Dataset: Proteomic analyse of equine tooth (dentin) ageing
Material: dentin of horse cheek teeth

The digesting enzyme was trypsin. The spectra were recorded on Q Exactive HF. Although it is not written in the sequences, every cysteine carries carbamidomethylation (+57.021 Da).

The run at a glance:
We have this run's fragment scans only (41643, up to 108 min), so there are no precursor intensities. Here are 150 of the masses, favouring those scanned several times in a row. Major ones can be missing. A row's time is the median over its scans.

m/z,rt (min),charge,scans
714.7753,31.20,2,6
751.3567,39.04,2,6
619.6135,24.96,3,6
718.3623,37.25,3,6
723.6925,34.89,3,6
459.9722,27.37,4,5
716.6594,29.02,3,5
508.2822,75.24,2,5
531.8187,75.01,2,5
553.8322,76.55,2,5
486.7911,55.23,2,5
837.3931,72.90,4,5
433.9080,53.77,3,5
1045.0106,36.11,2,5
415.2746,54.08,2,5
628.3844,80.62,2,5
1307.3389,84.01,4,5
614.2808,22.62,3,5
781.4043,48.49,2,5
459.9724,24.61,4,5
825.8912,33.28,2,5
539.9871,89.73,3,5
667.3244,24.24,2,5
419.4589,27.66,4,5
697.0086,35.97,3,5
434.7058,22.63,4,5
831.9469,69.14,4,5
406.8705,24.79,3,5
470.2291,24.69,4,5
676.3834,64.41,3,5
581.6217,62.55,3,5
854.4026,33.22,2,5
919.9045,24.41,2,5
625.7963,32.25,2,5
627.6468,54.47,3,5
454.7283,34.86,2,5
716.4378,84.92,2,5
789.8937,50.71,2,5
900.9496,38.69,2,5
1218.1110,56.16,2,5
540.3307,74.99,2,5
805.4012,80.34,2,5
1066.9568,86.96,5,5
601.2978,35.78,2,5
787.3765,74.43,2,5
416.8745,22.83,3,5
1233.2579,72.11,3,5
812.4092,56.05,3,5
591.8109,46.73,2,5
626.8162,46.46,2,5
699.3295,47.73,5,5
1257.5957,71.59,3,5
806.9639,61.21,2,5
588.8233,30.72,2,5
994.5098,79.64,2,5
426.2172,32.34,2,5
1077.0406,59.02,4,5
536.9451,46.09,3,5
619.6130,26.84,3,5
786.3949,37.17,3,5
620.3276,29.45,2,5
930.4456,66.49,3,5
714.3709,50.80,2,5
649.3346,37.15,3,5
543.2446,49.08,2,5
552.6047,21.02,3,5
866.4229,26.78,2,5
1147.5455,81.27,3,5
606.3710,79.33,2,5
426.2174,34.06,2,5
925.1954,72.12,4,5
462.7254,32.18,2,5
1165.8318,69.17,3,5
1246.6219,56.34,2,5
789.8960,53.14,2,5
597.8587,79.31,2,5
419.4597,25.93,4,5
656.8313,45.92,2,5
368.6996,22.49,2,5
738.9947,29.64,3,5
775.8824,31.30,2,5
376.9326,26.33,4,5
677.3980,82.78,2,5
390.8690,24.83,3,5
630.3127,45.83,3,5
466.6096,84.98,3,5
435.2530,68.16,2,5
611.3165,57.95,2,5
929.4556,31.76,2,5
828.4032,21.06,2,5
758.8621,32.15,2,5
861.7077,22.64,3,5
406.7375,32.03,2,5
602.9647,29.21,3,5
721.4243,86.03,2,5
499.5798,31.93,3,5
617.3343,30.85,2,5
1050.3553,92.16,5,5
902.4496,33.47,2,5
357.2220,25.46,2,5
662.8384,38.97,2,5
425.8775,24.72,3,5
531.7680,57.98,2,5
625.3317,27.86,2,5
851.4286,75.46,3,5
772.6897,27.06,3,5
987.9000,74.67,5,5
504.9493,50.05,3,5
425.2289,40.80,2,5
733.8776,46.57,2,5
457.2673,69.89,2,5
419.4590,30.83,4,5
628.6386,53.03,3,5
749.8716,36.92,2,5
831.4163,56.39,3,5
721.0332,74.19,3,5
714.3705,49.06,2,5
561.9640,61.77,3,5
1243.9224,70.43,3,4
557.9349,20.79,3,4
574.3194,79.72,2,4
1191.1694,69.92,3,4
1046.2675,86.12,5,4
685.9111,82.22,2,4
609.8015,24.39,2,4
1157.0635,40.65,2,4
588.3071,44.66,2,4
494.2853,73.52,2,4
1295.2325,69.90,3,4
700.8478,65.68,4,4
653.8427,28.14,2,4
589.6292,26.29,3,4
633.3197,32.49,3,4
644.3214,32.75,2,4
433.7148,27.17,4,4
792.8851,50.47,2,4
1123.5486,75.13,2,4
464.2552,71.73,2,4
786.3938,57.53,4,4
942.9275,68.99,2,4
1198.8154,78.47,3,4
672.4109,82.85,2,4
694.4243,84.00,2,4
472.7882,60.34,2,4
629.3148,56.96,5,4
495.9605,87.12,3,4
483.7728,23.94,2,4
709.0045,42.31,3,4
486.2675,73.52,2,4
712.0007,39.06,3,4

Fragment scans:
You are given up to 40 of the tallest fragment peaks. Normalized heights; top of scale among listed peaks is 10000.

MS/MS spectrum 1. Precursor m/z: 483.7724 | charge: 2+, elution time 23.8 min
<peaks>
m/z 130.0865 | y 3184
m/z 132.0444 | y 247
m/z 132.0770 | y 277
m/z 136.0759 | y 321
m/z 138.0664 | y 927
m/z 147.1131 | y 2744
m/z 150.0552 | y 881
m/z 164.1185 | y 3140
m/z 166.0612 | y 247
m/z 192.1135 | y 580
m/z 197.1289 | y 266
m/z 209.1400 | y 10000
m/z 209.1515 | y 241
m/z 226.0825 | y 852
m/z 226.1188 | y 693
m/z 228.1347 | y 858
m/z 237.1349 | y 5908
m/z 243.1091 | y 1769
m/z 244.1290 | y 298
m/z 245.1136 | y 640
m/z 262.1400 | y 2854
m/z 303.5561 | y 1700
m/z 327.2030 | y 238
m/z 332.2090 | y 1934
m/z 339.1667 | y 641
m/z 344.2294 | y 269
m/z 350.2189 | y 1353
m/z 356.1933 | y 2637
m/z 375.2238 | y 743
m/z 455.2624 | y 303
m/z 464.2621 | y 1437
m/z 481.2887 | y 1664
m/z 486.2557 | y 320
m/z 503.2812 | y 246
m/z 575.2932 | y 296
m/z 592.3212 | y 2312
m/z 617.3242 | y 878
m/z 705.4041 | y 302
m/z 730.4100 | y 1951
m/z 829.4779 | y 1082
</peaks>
Peak identities:
130.0865 y(1)-17
147.1131 y(1)
209.1400 a(2)
228.1347 int(LN)
237.1349 b(2)
243.1091 int(NQ)
244.1290 y(2)-18
245.1136 y(2)-17
262.1400 y(2)
327.2030 int(VLN)
332.2090 b(3)-18
350.2189 b(3)
356.1933 int(LNQ)
375.2238 y(3)
455.2624 int(VLNQ)
464.2621 b(4)
486.2557 y(4)-17
503.2812 y(4)
575.2932 b(5)-17
592.3212 b(5)
617.3242 y(5)
705.4041 b(6)
730.4100 y(6)
829.4779 y(7)
Peptide: HVLNQIDK
Match probability: 0.99

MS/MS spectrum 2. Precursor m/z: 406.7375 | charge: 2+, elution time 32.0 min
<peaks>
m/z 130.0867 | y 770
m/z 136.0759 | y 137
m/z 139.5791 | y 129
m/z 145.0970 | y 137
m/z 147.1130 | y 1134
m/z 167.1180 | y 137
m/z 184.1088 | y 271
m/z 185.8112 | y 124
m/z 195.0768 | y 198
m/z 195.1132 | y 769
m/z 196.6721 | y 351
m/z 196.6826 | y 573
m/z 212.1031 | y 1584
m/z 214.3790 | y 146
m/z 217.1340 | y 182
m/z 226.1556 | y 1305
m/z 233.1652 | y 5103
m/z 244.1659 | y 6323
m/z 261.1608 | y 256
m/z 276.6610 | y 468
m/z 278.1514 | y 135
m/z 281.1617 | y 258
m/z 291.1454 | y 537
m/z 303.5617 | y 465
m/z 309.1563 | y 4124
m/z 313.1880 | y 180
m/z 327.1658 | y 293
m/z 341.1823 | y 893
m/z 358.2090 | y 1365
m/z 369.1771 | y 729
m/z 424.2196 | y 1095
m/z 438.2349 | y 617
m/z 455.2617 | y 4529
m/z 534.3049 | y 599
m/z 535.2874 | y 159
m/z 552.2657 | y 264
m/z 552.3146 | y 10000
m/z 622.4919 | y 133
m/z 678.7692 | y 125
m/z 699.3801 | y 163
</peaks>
Peak identities:
130.0867 y(1)-17
147.1130 y(1)
167.1180 int(PP-28)
184.1088 int(PN-28)
195.1132 int(PP)
212.1031 int(PN)
226.1556 y(2)-18
233.1652 a(2)
244.1659 y(2)
261.1608 b(2)
276.6610 y(5)^2+
309.1563 int(PPN)
341.1823 y(3)-17
358.2090 b(3)
438.2349 y(4)-17
455.2617 b(4)
535.2874 y(5)-17
552.3146 y(5)
699.3801 y(6)
Peptide: IFPPNPK
Match probability: 0.99

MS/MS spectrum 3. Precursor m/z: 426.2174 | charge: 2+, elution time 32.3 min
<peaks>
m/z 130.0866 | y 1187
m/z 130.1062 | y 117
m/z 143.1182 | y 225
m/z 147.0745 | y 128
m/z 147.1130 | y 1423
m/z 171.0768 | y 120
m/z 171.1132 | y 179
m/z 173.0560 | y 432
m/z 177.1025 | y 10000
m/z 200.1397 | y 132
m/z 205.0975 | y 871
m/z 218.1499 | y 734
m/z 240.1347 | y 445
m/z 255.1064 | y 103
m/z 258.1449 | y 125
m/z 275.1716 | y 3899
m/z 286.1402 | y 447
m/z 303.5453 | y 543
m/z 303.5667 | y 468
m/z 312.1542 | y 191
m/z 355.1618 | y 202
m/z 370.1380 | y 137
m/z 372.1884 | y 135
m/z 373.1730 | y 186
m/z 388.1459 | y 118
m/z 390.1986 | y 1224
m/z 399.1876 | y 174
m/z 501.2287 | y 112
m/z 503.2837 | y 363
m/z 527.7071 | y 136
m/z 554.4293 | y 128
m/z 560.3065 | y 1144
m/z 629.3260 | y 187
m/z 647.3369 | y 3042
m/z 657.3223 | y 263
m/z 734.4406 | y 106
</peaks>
Peak identities:
130.0866 y(1)-17
143.1182 int(GL-28)
147.1130 y(1)
171.1132 int(GL)
173.0560 int(DG)
177.1025 a(2)
200.1397 y(2)-18
205.0975 b(2)
218.1499 y(2)
258.1449 y(3)-17
275.1716 y(3)
286.1402 int(GLD)
372.1884 y(4)-18
373.1730 y(4)-17
390.1986 y(4)
503.2837 y(5)
560.3065 y(6)
629.3260 y(7)-18
647.3369 y(7)
Peptide: GFSGLDGAK
Match probability: 0.99

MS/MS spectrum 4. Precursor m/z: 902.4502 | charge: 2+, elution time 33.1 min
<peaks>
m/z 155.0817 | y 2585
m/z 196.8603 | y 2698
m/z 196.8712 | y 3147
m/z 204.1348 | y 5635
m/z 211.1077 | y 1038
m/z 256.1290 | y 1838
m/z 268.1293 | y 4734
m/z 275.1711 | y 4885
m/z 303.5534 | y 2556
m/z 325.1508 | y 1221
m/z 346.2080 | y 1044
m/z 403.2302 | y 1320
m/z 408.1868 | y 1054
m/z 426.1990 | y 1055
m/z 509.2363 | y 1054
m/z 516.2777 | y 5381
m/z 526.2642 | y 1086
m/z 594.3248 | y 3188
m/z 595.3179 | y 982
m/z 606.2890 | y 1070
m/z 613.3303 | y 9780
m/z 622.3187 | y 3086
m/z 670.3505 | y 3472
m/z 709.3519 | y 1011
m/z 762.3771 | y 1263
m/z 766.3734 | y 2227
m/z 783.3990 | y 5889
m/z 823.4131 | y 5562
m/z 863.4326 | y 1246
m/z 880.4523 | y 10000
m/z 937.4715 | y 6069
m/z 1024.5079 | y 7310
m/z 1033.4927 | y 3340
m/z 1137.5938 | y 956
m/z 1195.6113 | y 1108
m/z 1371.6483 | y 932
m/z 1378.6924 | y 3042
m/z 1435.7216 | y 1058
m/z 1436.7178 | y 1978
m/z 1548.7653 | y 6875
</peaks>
Peak identities:
155.0817 int(GP)
204.1348 y(2)
211.1077 int(PP(ox))
256.1290 b(3)
268.1293 int(GPP(ox))
275.1711 y(3)
325.1508 int(GPP(ox)G)
346.2080 y(4)
403.2302 y(5)
408.1868 b(5)-18
426.1990 b(5)
509.2363 int(PP(ox)GPSG)
516.2777 y(6)
613.3303 y(7)
670.3505 y(8)
709.3519 y(17)-18^2+
762.3771 b(9)-18
766.3734 y(9)-17
783.3990 y(9)
823.4131 y(19)^2+
863.4326 y(10)-17
880.4523 y(10)
937.4715 y(11)
1024.5079 y(12)
1137.5938 y(13)
1378.6924 y(16)
1435.7216 y(17)
1548.7653 y(18)
Peptide: TGPP(ox)GPSGISGPP(ox)GPP(ox)GAAGK
Match probability: 0.90

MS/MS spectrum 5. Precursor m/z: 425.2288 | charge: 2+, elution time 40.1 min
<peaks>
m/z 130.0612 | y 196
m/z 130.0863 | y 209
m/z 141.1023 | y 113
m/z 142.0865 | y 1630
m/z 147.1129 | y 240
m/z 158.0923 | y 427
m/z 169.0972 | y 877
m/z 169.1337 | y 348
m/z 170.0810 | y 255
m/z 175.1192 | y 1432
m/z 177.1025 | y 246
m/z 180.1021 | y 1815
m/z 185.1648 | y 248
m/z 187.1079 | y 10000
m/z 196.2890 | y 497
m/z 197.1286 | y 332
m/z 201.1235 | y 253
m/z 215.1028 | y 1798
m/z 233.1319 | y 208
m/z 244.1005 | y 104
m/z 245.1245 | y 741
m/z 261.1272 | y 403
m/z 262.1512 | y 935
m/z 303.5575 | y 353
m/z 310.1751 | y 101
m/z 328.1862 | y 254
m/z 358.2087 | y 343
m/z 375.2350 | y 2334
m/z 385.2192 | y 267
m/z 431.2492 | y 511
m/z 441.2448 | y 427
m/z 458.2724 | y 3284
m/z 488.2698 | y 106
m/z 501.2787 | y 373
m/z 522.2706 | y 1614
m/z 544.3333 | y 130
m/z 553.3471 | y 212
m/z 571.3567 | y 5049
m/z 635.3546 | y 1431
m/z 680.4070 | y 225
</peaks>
Peak identities:
158.0923 y(1)-17
175.1192 y(1)
187.1079 a(2)
201.1235 int(IS)
215.1028 b(2)
233.1319 int(LM(ox)-28)
245.1245 y(2)-17
261.1272 int(LM(ox))
262.1512 y(2)
310.1751 b(3)-18
328.1862 b(3)
358.2087 y(3)-17
375.2350 y(3)
458.2724 y(4)-64
522.2706 y(4)
571.3567 y(5)-64
635.3546 y(5)
Peptide: DVLM(ox)ISR
Match probability: 0.99

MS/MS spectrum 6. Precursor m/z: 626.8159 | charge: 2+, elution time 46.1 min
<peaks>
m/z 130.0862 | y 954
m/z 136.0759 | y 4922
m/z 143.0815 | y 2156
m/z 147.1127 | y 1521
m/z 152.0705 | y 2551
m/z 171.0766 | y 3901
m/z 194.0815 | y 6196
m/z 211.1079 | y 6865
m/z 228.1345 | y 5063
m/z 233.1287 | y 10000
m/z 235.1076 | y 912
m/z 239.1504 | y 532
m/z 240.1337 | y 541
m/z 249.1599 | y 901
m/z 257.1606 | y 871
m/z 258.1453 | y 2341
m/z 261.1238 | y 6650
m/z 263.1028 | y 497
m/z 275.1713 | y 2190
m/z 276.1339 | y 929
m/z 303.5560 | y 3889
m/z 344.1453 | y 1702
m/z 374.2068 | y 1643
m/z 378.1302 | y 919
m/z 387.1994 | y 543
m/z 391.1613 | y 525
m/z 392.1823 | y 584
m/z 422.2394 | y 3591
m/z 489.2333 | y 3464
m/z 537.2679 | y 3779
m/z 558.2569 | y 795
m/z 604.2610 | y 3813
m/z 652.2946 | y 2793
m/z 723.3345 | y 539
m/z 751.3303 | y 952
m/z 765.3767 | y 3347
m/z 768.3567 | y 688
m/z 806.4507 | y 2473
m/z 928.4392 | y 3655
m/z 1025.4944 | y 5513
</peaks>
Peak identities:
130.0862 y(1)-17
136.0759 imm Y
147.1127 y(1)
211.1079 b(2)-17
228.1345 b(2)
233.1287 int(PY-28)
235.1076 int(DF-28)
257.1606 y(2)-18
258.1453 y(2)-17
261.1238 int(PY)
263.1028 int(DF)
275.1713 y(2)
276.1339 int(FQ)
344.1453 int(LDD)
374.2068 int(PYL)
378.1302 int(DDF)
391.1613 int(DFQ)
392.1823 int(YLD)
422.2394 y(3)
489.2333 int(PYLD)
537.2679 y(4)
604.2610 int(PYLDD)
652.2946 y(5)
751.3303 int(PYLDDF)
765.3767 y(6)
928.4392 y(7)
1025.4944 y(8)
Peptide: VQPYLDDFQK
Match probability: 0.99

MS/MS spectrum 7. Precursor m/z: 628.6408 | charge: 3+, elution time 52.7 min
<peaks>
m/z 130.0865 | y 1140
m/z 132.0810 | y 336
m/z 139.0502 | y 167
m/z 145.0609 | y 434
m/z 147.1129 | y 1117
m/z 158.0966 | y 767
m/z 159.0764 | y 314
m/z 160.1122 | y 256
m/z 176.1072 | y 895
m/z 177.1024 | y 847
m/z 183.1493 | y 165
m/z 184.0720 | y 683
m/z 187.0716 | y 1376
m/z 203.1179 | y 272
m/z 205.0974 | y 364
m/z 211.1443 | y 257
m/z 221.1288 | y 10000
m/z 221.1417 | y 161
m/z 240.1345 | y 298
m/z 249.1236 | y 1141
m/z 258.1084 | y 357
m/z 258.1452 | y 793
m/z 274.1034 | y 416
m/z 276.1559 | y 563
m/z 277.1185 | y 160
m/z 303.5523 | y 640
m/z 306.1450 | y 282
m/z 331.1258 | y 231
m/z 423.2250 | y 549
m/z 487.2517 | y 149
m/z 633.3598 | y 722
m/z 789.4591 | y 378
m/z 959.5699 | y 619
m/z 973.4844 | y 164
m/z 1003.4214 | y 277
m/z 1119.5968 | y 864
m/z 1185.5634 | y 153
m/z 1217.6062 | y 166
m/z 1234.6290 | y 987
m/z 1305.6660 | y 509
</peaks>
Peak identities:
130.0865 y(1)-17
145.0609 int(GS)
147.1129 y(1)
159.0764 int(GE-28)
177.1024 int(FG-28)
183.1493 int(PL-28)
187.0716 int(GE)
205.0974 int(FG)
211.1443 int(PL)
221.1288 a(2)
249.1236 b(2)
258.1084 int(GEA)
258.1452 y(2)-18
274.1034 int(SGE)
276.1559 y(2)
277.1185 int(FE)
306.1450 b(3)
331.1258 int(GSGE)
423.2250 y(3)
487.2517 int(PLFE)
633.3598 y(5)
789.4591 y(6)
959.5699 y(8)
1119.5968 y(9)
1217.6062 y(10)-17
1234.6290 y(10)
1305.6660 y(11)
Peptide: TFGSGEADCGLRPLFEK
Match probability: 0.99

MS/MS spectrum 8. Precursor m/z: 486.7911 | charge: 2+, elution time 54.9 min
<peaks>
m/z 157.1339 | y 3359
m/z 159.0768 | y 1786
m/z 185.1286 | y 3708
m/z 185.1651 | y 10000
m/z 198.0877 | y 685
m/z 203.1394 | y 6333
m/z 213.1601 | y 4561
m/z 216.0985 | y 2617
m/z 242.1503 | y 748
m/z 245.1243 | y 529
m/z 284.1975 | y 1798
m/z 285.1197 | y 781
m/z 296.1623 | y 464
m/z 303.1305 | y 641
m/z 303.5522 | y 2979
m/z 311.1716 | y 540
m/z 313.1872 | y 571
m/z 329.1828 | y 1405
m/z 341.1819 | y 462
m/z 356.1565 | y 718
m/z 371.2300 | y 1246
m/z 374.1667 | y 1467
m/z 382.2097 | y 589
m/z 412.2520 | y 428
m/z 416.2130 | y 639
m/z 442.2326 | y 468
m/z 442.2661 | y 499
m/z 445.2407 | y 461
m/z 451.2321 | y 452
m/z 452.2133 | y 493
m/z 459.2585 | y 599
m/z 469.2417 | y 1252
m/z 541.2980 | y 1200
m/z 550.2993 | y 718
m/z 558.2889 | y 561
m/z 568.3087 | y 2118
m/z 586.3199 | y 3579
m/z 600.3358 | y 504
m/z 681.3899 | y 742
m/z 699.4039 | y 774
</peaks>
Peak identities:
159.0768 int(AS)
185.1286 y(2)-18
185.1651 a(2)
198.0877 int(SQ-18)
203.1394 y(2)
213.1601 b(2)
216.0985 int(SQ)
242.1503 int(QL)
284.1975 b(3)
285.1197 int(SSQ-18)
303.1305 int(SSQ)
311.1716 int(SQL-18)
313.1872 int(QLA)
329.1828 int(SQL)
371.2300 b(4)
374.1667 int(ASSQ)
416.2130 int(SSQL)
568.3087 b(6)-18
586.3199 b(6)
681.3899 b(7)-18
699.4039 b(7)
Peptide: LVASSQLALA
Match probability: 0.99

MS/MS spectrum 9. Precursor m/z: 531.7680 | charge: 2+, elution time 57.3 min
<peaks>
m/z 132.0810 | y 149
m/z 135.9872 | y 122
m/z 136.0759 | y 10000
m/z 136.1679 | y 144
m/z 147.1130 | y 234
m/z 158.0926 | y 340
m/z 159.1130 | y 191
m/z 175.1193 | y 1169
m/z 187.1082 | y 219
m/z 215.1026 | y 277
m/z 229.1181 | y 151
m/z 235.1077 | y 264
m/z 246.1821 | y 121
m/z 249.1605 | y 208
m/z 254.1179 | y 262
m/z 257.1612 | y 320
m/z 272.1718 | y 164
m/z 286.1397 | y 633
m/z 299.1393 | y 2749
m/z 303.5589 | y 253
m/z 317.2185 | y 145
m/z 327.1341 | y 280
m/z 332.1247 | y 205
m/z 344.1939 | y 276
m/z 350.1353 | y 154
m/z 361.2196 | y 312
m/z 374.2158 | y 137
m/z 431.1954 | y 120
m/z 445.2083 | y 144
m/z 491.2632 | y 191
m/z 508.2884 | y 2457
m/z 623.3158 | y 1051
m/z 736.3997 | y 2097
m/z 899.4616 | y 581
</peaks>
Peak identities:
136.0759 imm Y
158.0926 y(1)-17
159.1130 int(SV-28)
175.1193 y(1)
187.1082 int(SV)
229.1181 int(LD)
235.1077 int(FS)
257.1612 y(2)-17
299.1393 a(2)
327.1341 b(2)
332.1247 int(DFS-18)
344.1939 y(3)-17
350.1353 int(DFS)
361.2196 y(3)
491.2632 y(4)-17
508.2884 y(4)
623.3158 y(5)
736.3997 y(6)
899.4616 y(7)
Peptide: YYLDFSVR
Match probability: 0.99

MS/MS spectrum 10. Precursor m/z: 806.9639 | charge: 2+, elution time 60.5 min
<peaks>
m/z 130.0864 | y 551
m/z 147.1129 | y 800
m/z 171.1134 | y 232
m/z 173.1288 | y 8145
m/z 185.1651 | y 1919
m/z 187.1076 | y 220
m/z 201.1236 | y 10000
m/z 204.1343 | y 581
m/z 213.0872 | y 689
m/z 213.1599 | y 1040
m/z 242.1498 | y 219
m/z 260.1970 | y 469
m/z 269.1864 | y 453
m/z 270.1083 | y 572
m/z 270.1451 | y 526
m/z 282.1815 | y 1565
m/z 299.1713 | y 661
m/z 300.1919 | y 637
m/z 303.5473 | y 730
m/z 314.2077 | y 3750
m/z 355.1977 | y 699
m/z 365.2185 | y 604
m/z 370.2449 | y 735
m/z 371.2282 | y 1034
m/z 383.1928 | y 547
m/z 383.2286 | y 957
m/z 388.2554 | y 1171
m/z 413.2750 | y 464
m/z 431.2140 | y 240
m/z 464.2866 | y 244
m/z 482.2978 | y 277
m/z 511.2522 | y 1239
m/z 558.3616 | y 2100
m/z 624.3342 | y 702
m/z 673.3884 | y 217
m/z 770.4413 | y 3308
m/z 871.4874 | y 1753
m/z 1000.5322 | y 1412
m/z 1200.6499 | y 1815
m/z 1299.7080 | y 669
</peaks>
Peak identities:
130.0864 y(1)-17
147.1129 y(1)
171.1134 int(GI)
173.1288 a(2)
185.1651 int(VI-28)
187.1076 int(VS)
201.1236 b(2)
213.0872 int(PD)
213.1599 int(VI)
242.1498 int(IQ)
260.1970 y(2)
270.1083 int(PDG)
282.1815 int(IVS-18)
299.1713 int(GIQ)
300.1919 int(IVS)
314.2077 b(3)
370.2449 y(3)-18
371.2282 y(3)-17
383.1928 int(PDGI)
388.2554 y(3)
413.2750 b(4)
431.2140 int(SIET)
482.2978 b(5)-18
511.2522 int(PDGIQ)
558.3616 y(5)
624.3342 int(PDGIQI)
673.3884 y(6)
770.4413 y(7)
871.4874 y(8)
1000.5322 y(9)
1200.6499 y(11)
1299.7080 y(12)
Peptide: TVIVSIETPDGIQIK
Match probability: 0.99

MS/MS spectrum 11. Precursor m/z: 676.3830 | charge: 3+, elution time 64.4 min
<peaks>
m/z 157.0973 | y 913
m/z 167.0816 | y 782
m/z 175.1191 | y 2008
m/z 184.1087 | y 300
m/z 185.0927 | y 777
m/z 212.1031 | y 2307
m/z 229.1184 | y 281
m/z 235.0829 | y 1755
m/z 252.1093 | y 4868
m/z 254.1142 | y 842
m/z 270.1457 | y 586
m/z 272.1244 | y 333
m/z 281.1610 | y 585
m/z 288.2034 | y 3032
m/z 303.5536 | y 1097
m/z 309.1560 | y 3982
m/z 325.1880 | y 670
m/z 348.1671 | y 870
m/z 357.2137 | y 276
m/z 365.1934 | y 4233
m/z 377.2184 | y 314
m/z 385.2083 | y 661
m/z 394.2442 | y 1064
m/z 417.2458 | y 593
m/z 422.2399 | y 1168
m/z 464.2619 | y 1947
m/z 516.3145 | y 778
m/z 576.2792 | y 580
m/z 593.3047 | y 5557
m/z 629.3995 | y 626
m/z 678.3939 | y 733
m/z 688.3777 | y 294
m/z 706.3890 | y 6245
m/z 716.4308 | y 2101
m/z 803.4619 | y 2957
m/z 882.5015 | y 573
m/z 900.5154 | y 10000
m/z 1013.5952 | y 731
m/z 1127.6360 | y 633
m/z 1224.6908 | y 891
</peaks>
Peak identities:
157.0973 int(PS-28)
167.0816 int(PS-18)
175.1191 y(1)
184.1087 int(PN-28)
185.0927 int(PS)
212.1031 int(PN)
229.1184 int(VE)
235.0829 b(2)-17
252.1093 b(2)
254.1142 int(PSS-18)
272.1244 int(PSS)
288.2034 y(2)
309.1560 int(PPN)
325.1880 int(PNL)
348.1671 b(3)-17
365.1934 b(3)
385.2083 int(LPSS)
417.2458 y(3)
422.2399 int(IPPN)
464.2619 b(4)
516.3145 y(4)
576.2792 b(5)-17
593.3047 b(5)
629.3995 y(5)
678.3939 a(6)
688.3777 b(6)-18
706.3890 b(6)
716.4308 y(6)
803.4619 y(7)
882.5015 y(8)-18
900.5154 y(8)
1013.5952 y(9)
Peptide: NHLVEIPPNLPSSLVELR
Match probability: 0.99

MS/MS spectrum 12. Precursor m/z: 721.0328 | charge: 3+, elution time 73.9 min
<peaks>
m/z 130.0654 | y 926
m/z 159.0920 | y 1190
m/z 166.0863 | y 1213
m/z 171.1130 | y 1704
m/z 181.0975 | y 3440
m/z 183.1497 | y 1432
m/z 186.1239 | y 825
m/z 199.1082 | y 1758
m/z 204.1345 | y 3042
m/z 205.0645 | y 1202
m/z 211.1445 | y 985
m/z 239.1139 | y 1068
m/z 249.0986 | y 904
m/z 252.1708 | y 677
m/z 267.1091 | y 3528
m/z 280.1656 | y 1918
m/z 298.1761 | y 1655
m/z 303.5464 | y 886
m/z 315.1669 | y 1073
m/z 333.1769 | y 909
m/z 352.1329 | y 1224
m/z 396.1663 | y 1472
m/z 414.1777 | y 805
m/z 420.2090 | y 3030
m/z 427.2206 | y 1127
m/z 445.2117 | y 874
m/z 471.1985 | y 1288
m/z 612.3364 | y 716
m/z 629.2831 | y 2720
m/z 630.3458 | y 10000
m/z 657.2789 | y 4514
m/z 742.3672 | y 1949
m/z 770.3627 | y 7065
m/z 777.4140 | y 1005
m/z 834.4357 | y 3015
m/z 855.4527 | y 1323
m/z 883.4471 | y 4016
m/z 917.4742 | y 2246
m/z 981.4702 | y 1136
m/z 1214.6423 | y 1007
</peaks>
Peak identities:
159.0920 imm W
171.1130 int(PT-28)
181.0975 int(PT-18)
183.1497 int(LP-28)
186.1239 y(2)-18
199.1082 int(PT)
204.1345 y(2)
205.0645 int(M(ox)G)
211.1445 int(LP)
239.1139 a(2)
249.0986 b(2)-18
267.1091 b(2)
280.1656 int(PTV-18)
298.1761 int(PTV)
315.1669 y(3)-18
333.1769 y(3)
352.1329 int(M(ox)GF)
396.1663 b(3)-18
414.1777 b(3)
420.2090 y(4)
427.2206 int(PLSE)
445.2117 int(PTVM(ox))
471.1985 b(4)
612.3364 y(6)-18
629.2831 a(5)
630.3458 y(6)
657.2789 b(5)
742.3672 a(6)
770.3627 b(6)
777.4140 y(7)
834.4357 y(8)
855.4527 a(7)
883.4471 b(7)
917.4742 y(9)-64
981.4702 y(9)
1214.6423 y(12)-64
Peptide: HEFGWILPTVM(ox)GFPLSEGK
Match probability: 0.99

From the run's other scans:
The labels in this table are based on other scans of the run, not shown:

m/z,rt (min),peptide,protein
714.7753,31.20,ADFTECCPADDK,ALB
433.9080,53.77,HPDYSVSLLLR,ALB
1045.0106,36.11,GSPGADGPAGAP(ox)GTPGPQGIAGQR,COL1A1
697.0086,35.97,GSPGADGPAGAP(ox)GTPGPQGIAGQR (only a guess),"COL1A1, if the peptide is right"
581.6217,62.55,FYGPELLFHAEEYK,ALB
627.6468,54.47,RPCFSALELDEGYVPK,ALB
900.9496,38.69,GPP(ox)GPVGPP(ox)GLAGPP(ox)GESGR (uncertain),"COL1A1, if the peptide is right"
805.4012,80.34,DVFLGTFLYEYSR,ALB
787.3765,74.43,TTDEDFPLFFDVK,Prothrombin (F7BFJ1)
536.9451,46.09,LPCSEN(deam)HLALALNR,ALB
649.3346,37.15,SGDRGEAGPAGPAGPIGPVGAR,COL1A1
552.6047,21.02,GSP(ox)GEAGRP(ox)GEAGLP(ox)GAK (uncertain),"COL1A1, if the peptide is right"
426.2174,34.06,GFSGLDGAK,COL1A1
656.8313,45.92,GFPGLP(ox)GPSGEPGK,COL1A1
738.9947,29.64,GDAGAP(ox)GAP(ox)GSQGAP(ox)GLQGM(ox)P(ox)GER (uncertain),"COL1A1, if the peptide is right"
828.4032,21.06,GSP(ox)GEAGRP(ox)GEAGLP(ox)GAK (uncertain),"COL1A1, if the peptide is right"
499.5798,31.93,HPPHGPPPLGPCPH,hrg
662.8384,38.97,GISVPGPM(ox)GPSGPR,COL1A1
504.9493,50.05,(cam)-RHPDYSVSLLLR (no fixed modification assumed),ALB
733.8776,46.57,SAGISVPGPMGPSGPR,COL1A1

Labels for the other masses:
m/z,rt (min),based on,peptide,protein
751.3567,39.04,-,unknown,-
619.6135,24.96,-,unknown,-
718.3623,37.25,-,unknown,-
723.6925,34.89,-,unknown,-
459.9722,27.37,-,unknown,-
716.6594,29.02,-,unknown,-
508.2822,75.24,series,"probably a PEG-type polymer or detergent, one of a series with steps of C2H4O",-
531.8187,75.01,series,"probably a PEG-type polymer or detergent, one of a series with steps of C2H4O",-
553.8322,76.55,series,"probably a PEG-type polymer or detergent, one of a series with steps of C2H4O",-
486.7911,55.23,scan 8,LVASSQLALA,ALB
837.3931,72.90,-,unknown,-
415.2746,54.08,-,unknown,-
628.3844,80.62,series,"probably a PEG-type polymer or detergent, one of a series with steps of C2H4O",-
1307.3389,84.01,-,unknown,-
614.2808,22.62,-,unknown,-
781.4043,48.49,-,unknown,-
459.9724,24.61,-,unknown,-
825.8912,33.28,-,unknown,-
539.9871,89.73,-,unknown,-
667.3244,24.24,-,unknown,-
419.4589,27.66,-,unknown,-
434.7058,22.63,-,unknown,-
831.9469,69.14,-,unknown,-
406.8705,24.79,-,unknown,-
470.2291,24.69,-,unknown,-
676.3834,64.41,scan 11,NHLVEIPPNLPSSLVELR,BGN
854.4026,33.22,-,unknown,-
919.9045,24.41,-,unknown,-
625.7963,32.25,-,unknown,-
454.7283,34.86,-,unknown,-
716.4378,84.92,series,"probably a PEG-type polymer or detergent, one of a series with steps of C2H4O",-
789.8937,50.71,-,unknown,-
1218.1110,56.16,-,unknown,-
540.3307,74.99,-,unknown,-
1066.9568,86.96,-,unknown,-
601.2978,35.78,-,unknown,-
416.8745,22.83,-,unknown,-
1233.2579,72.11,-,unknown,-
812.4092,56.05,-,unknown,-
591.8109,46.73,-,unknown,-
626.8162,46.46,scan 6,VQPYLDDFQK,APOA1
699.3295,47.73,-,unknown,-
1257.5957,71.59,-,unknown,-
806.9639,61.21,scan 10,TVIVSIETPDGIQIK,Complement C3 (A0A9L0RG95)
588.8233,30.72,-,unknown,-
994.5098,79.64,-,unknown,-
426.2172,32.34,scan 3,GFSGLDGAK,COL1A1
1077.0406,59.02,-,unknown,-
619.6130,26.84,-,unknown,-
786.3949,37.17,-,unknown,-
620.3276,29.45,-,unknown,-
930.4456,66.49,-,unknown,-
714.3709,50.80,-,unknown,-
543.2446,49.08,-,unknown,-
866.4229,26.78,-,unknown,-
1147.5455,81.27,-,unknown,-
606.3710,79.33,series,"probably a PEG-type polymer or detergent, one of a series with steps of C2H4O",-
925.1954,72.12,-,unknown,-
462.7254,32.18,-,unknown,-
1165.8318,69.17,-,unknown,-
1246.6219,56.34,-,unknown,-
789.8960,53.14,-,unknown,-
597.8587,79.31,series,"probably a PEG-type polymer or detergent, one of a series with steps of C2H4O",-
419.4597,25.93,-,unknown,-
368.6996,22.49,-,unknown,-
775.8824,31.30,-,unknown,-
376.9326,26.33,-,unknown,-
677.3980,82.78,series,"probably a PEG-type polymer or detergent, one of a series with steps of C2H4O",-
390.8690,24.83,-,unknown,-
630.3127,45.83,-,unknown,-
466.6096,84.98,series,"probably a PEG-type polymer or detergent, one of a series with steps of C2H4O",-
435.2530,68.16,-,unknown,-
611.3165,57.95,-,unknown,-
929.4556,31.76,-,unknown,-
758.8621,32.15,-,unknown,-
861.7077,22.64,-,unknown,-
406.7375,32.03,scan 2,IFPPNPK,IGHC1
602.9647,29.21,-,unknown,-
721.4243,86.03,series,"probably a PEG-type polymer or detergent, one of a series with steps of C2H4O",-
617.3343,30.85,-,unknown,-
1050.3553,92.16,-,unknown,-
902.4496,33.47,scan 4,TGPP(ox)GPSGISGPP(ox)GPP(ox)GAAGK,COL1A2
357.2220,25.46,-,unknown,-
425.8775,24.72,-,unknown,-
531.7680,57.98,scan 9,YYLDFSVR,hrg
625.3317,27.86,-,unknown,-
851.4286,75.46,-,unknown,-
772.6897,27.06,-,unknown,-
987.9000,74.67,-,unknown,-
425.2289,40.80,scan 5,DVLM(ox)ISR,IGHM
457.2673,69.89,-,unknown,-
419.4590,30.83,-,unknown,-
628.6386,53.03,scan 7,TFGSGEADCGLRPLFEK,Prothrombin (F7BFJ1)
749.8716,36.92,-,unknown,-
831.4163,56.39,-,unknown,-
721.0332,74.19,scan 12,HEFGWILPTVM(ox)GFPLSEGK,Carboxylic ester hydrolase (A0A9L0SFT5)
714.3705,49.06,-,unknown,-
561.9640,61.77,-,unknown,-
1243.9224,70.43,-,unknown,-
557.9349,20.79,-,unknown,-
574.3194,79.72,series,"probably a PEG-type polymer or detergent, one of a series with steps of C2H4O",-
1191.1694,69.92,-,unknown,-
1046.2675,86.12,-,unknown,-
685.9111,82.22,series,"probably a PEG-type polymer or detergent, one of a series with steps of C2H4O",-
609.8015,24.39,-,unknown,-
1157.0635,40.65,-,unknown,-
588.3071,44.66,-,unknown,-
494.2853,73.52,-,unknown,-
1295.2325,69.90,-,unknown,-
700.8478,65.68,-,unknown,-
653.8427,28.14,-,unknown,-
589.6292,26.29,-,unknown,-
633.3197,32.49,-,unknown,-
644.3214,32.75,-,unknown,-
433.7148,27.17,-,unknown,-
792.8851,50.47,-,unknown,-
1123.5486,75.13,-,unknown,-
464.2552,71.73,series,"probably a PEG-type polymer or detergent, one of a series with steps of C2H4O",-
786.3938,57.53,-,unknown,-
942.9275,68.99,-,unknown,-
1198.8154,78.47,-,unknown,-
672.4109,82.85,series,"probably a PEG-type polymer or detergent, one of a series with steps of C2H4O",-
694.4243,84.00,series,"probably a PEG-type polymer or detergent, one of a series with steps of C2H4O",-
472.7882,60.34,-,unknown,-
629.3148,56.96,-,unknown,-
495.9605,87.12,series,"probably a PEG-type polymer or detergent, one of a series with steps of C2H4O",-
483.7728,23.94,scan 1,HVLNQIDK,AHSG
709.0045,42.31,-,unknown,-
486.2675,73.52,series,"probably a PEG-type polymer or detergent, one of a series with steps of C2H4O",-
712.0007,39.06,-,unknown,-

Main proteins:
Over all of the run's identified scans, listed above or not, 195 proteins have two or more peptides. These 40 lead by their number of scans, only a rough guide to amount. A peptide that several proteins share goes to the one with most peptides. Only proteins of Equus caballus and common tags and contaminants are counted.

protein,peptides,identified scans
"Albumin (ALB, P35747)",115,463
"Collagen type I alpha 1 chain (COL1A1, A0A9L0RB71)",57,313
"Complement C3 (C3, A0A9L0RG95)",88,142
"Collagen type I alpha 2 chain (COL1A2, F6RTI8)",42,112
"Serotransferrin (TF, P27425)",52,98
"Histidine-rich glycoprotein (hrg, A0A915VF08)",28,94
"Prothrombin (F2, F7BFJ1)",39,93
"Alpha-2-HS-glycoprotein (AHSG, A0A5F5Q0V8)",32,83
"Keratin, type I cytoskeletal 10 (KRT10, P13645, Homo sapiens), a common contaminant",29,53
"Carboxylic ester hydrolase (LOC100050685, A0A9L0SFT5)",29,52
"Serpin family F member 1 (SERPINF1, A0A9L0TIY3)",24,48
"Apolipoprotein A-I (APOA1, A0A9L0RR06)",22,48
"Serpin family A member 1 (SERPINA1, A0A5F5PRE7)",27,47
"Immunoglobulin heavy constant mu (IGHM, H9GZQ9)",23,45
"Biglycan (BGN, O46403)",15,39
"Keratin, type II cytoskeletal 1 (KRT1, P04264, Homo sapiens), a common contaminant",20,36
"Immunoglobulin heavy constant mu (IGHM, A0A5F5PLA4)",16,35
"Immunoglobulin gamma 1 heavy chain constant region (IGHC1, Q95M34)",13,35
"Collagen alpha-2(XI) chain (COL11A2, A0A9L0SVZ6)",15,34
"Trypsin (P00761, Sus scrofa), a common contaminant",9,34
"Matrix metallopeptidase 20 (MMP20, F7BFH0)",21,31
"Alpha-2-macroglobulin (A2M, F6RI47)",28,30
"Vitamin D-binding protein (GC, F6T0P6)",22,29
"Clusterin (CLU, Q29482)",14,28
"SPARC (SPARC, F7APH4)",13,28
"Thrombospondin-1 (THBS1, F6YR34)",18,27
"Keratin, type II cytoskeletal 2 epidermal (KRT2, P35908, Homo sapiens), a common contaminant",18,26
"Hemoglobin subunit beta (HBB, P02062)",11,25
"Keratin, type I cytoskeletal 9 (KRT9, P35527, Homo sapiens), a common contaminant",16,24
"Serpin family D member 1 (SERPIND1, F7BM31)",15,24
"Antithrombin-III (SERPINC1, A0A9L0S3J2)",16,23
"C4a anaphylatoxin (LOC100059239, A0A9L0R7H5)",18,20
"BPI fold containing family A member 2 (BPIFA2, F7DU87)",13,20
"Alpha-1-B glycoprotein (A1BG, F6VJR6)",12,17
"Ceruloplasmin (CP, F6PQ46)",15,16
"Hemoglobin subunit alpha (HBA, P01958)",7,16
"Albumin (ALB, P02769, Bos taurus), a common contaminant",13,15
"Vitamin K-dependent protein C (PROC, A0A5F5PZL5)",10,15
"L-lactate dehydrogenase (LDHB, A0A3Q2LJK9)",9,15
"Plasminogen (PLG, A0A9L0SQ87)",13,13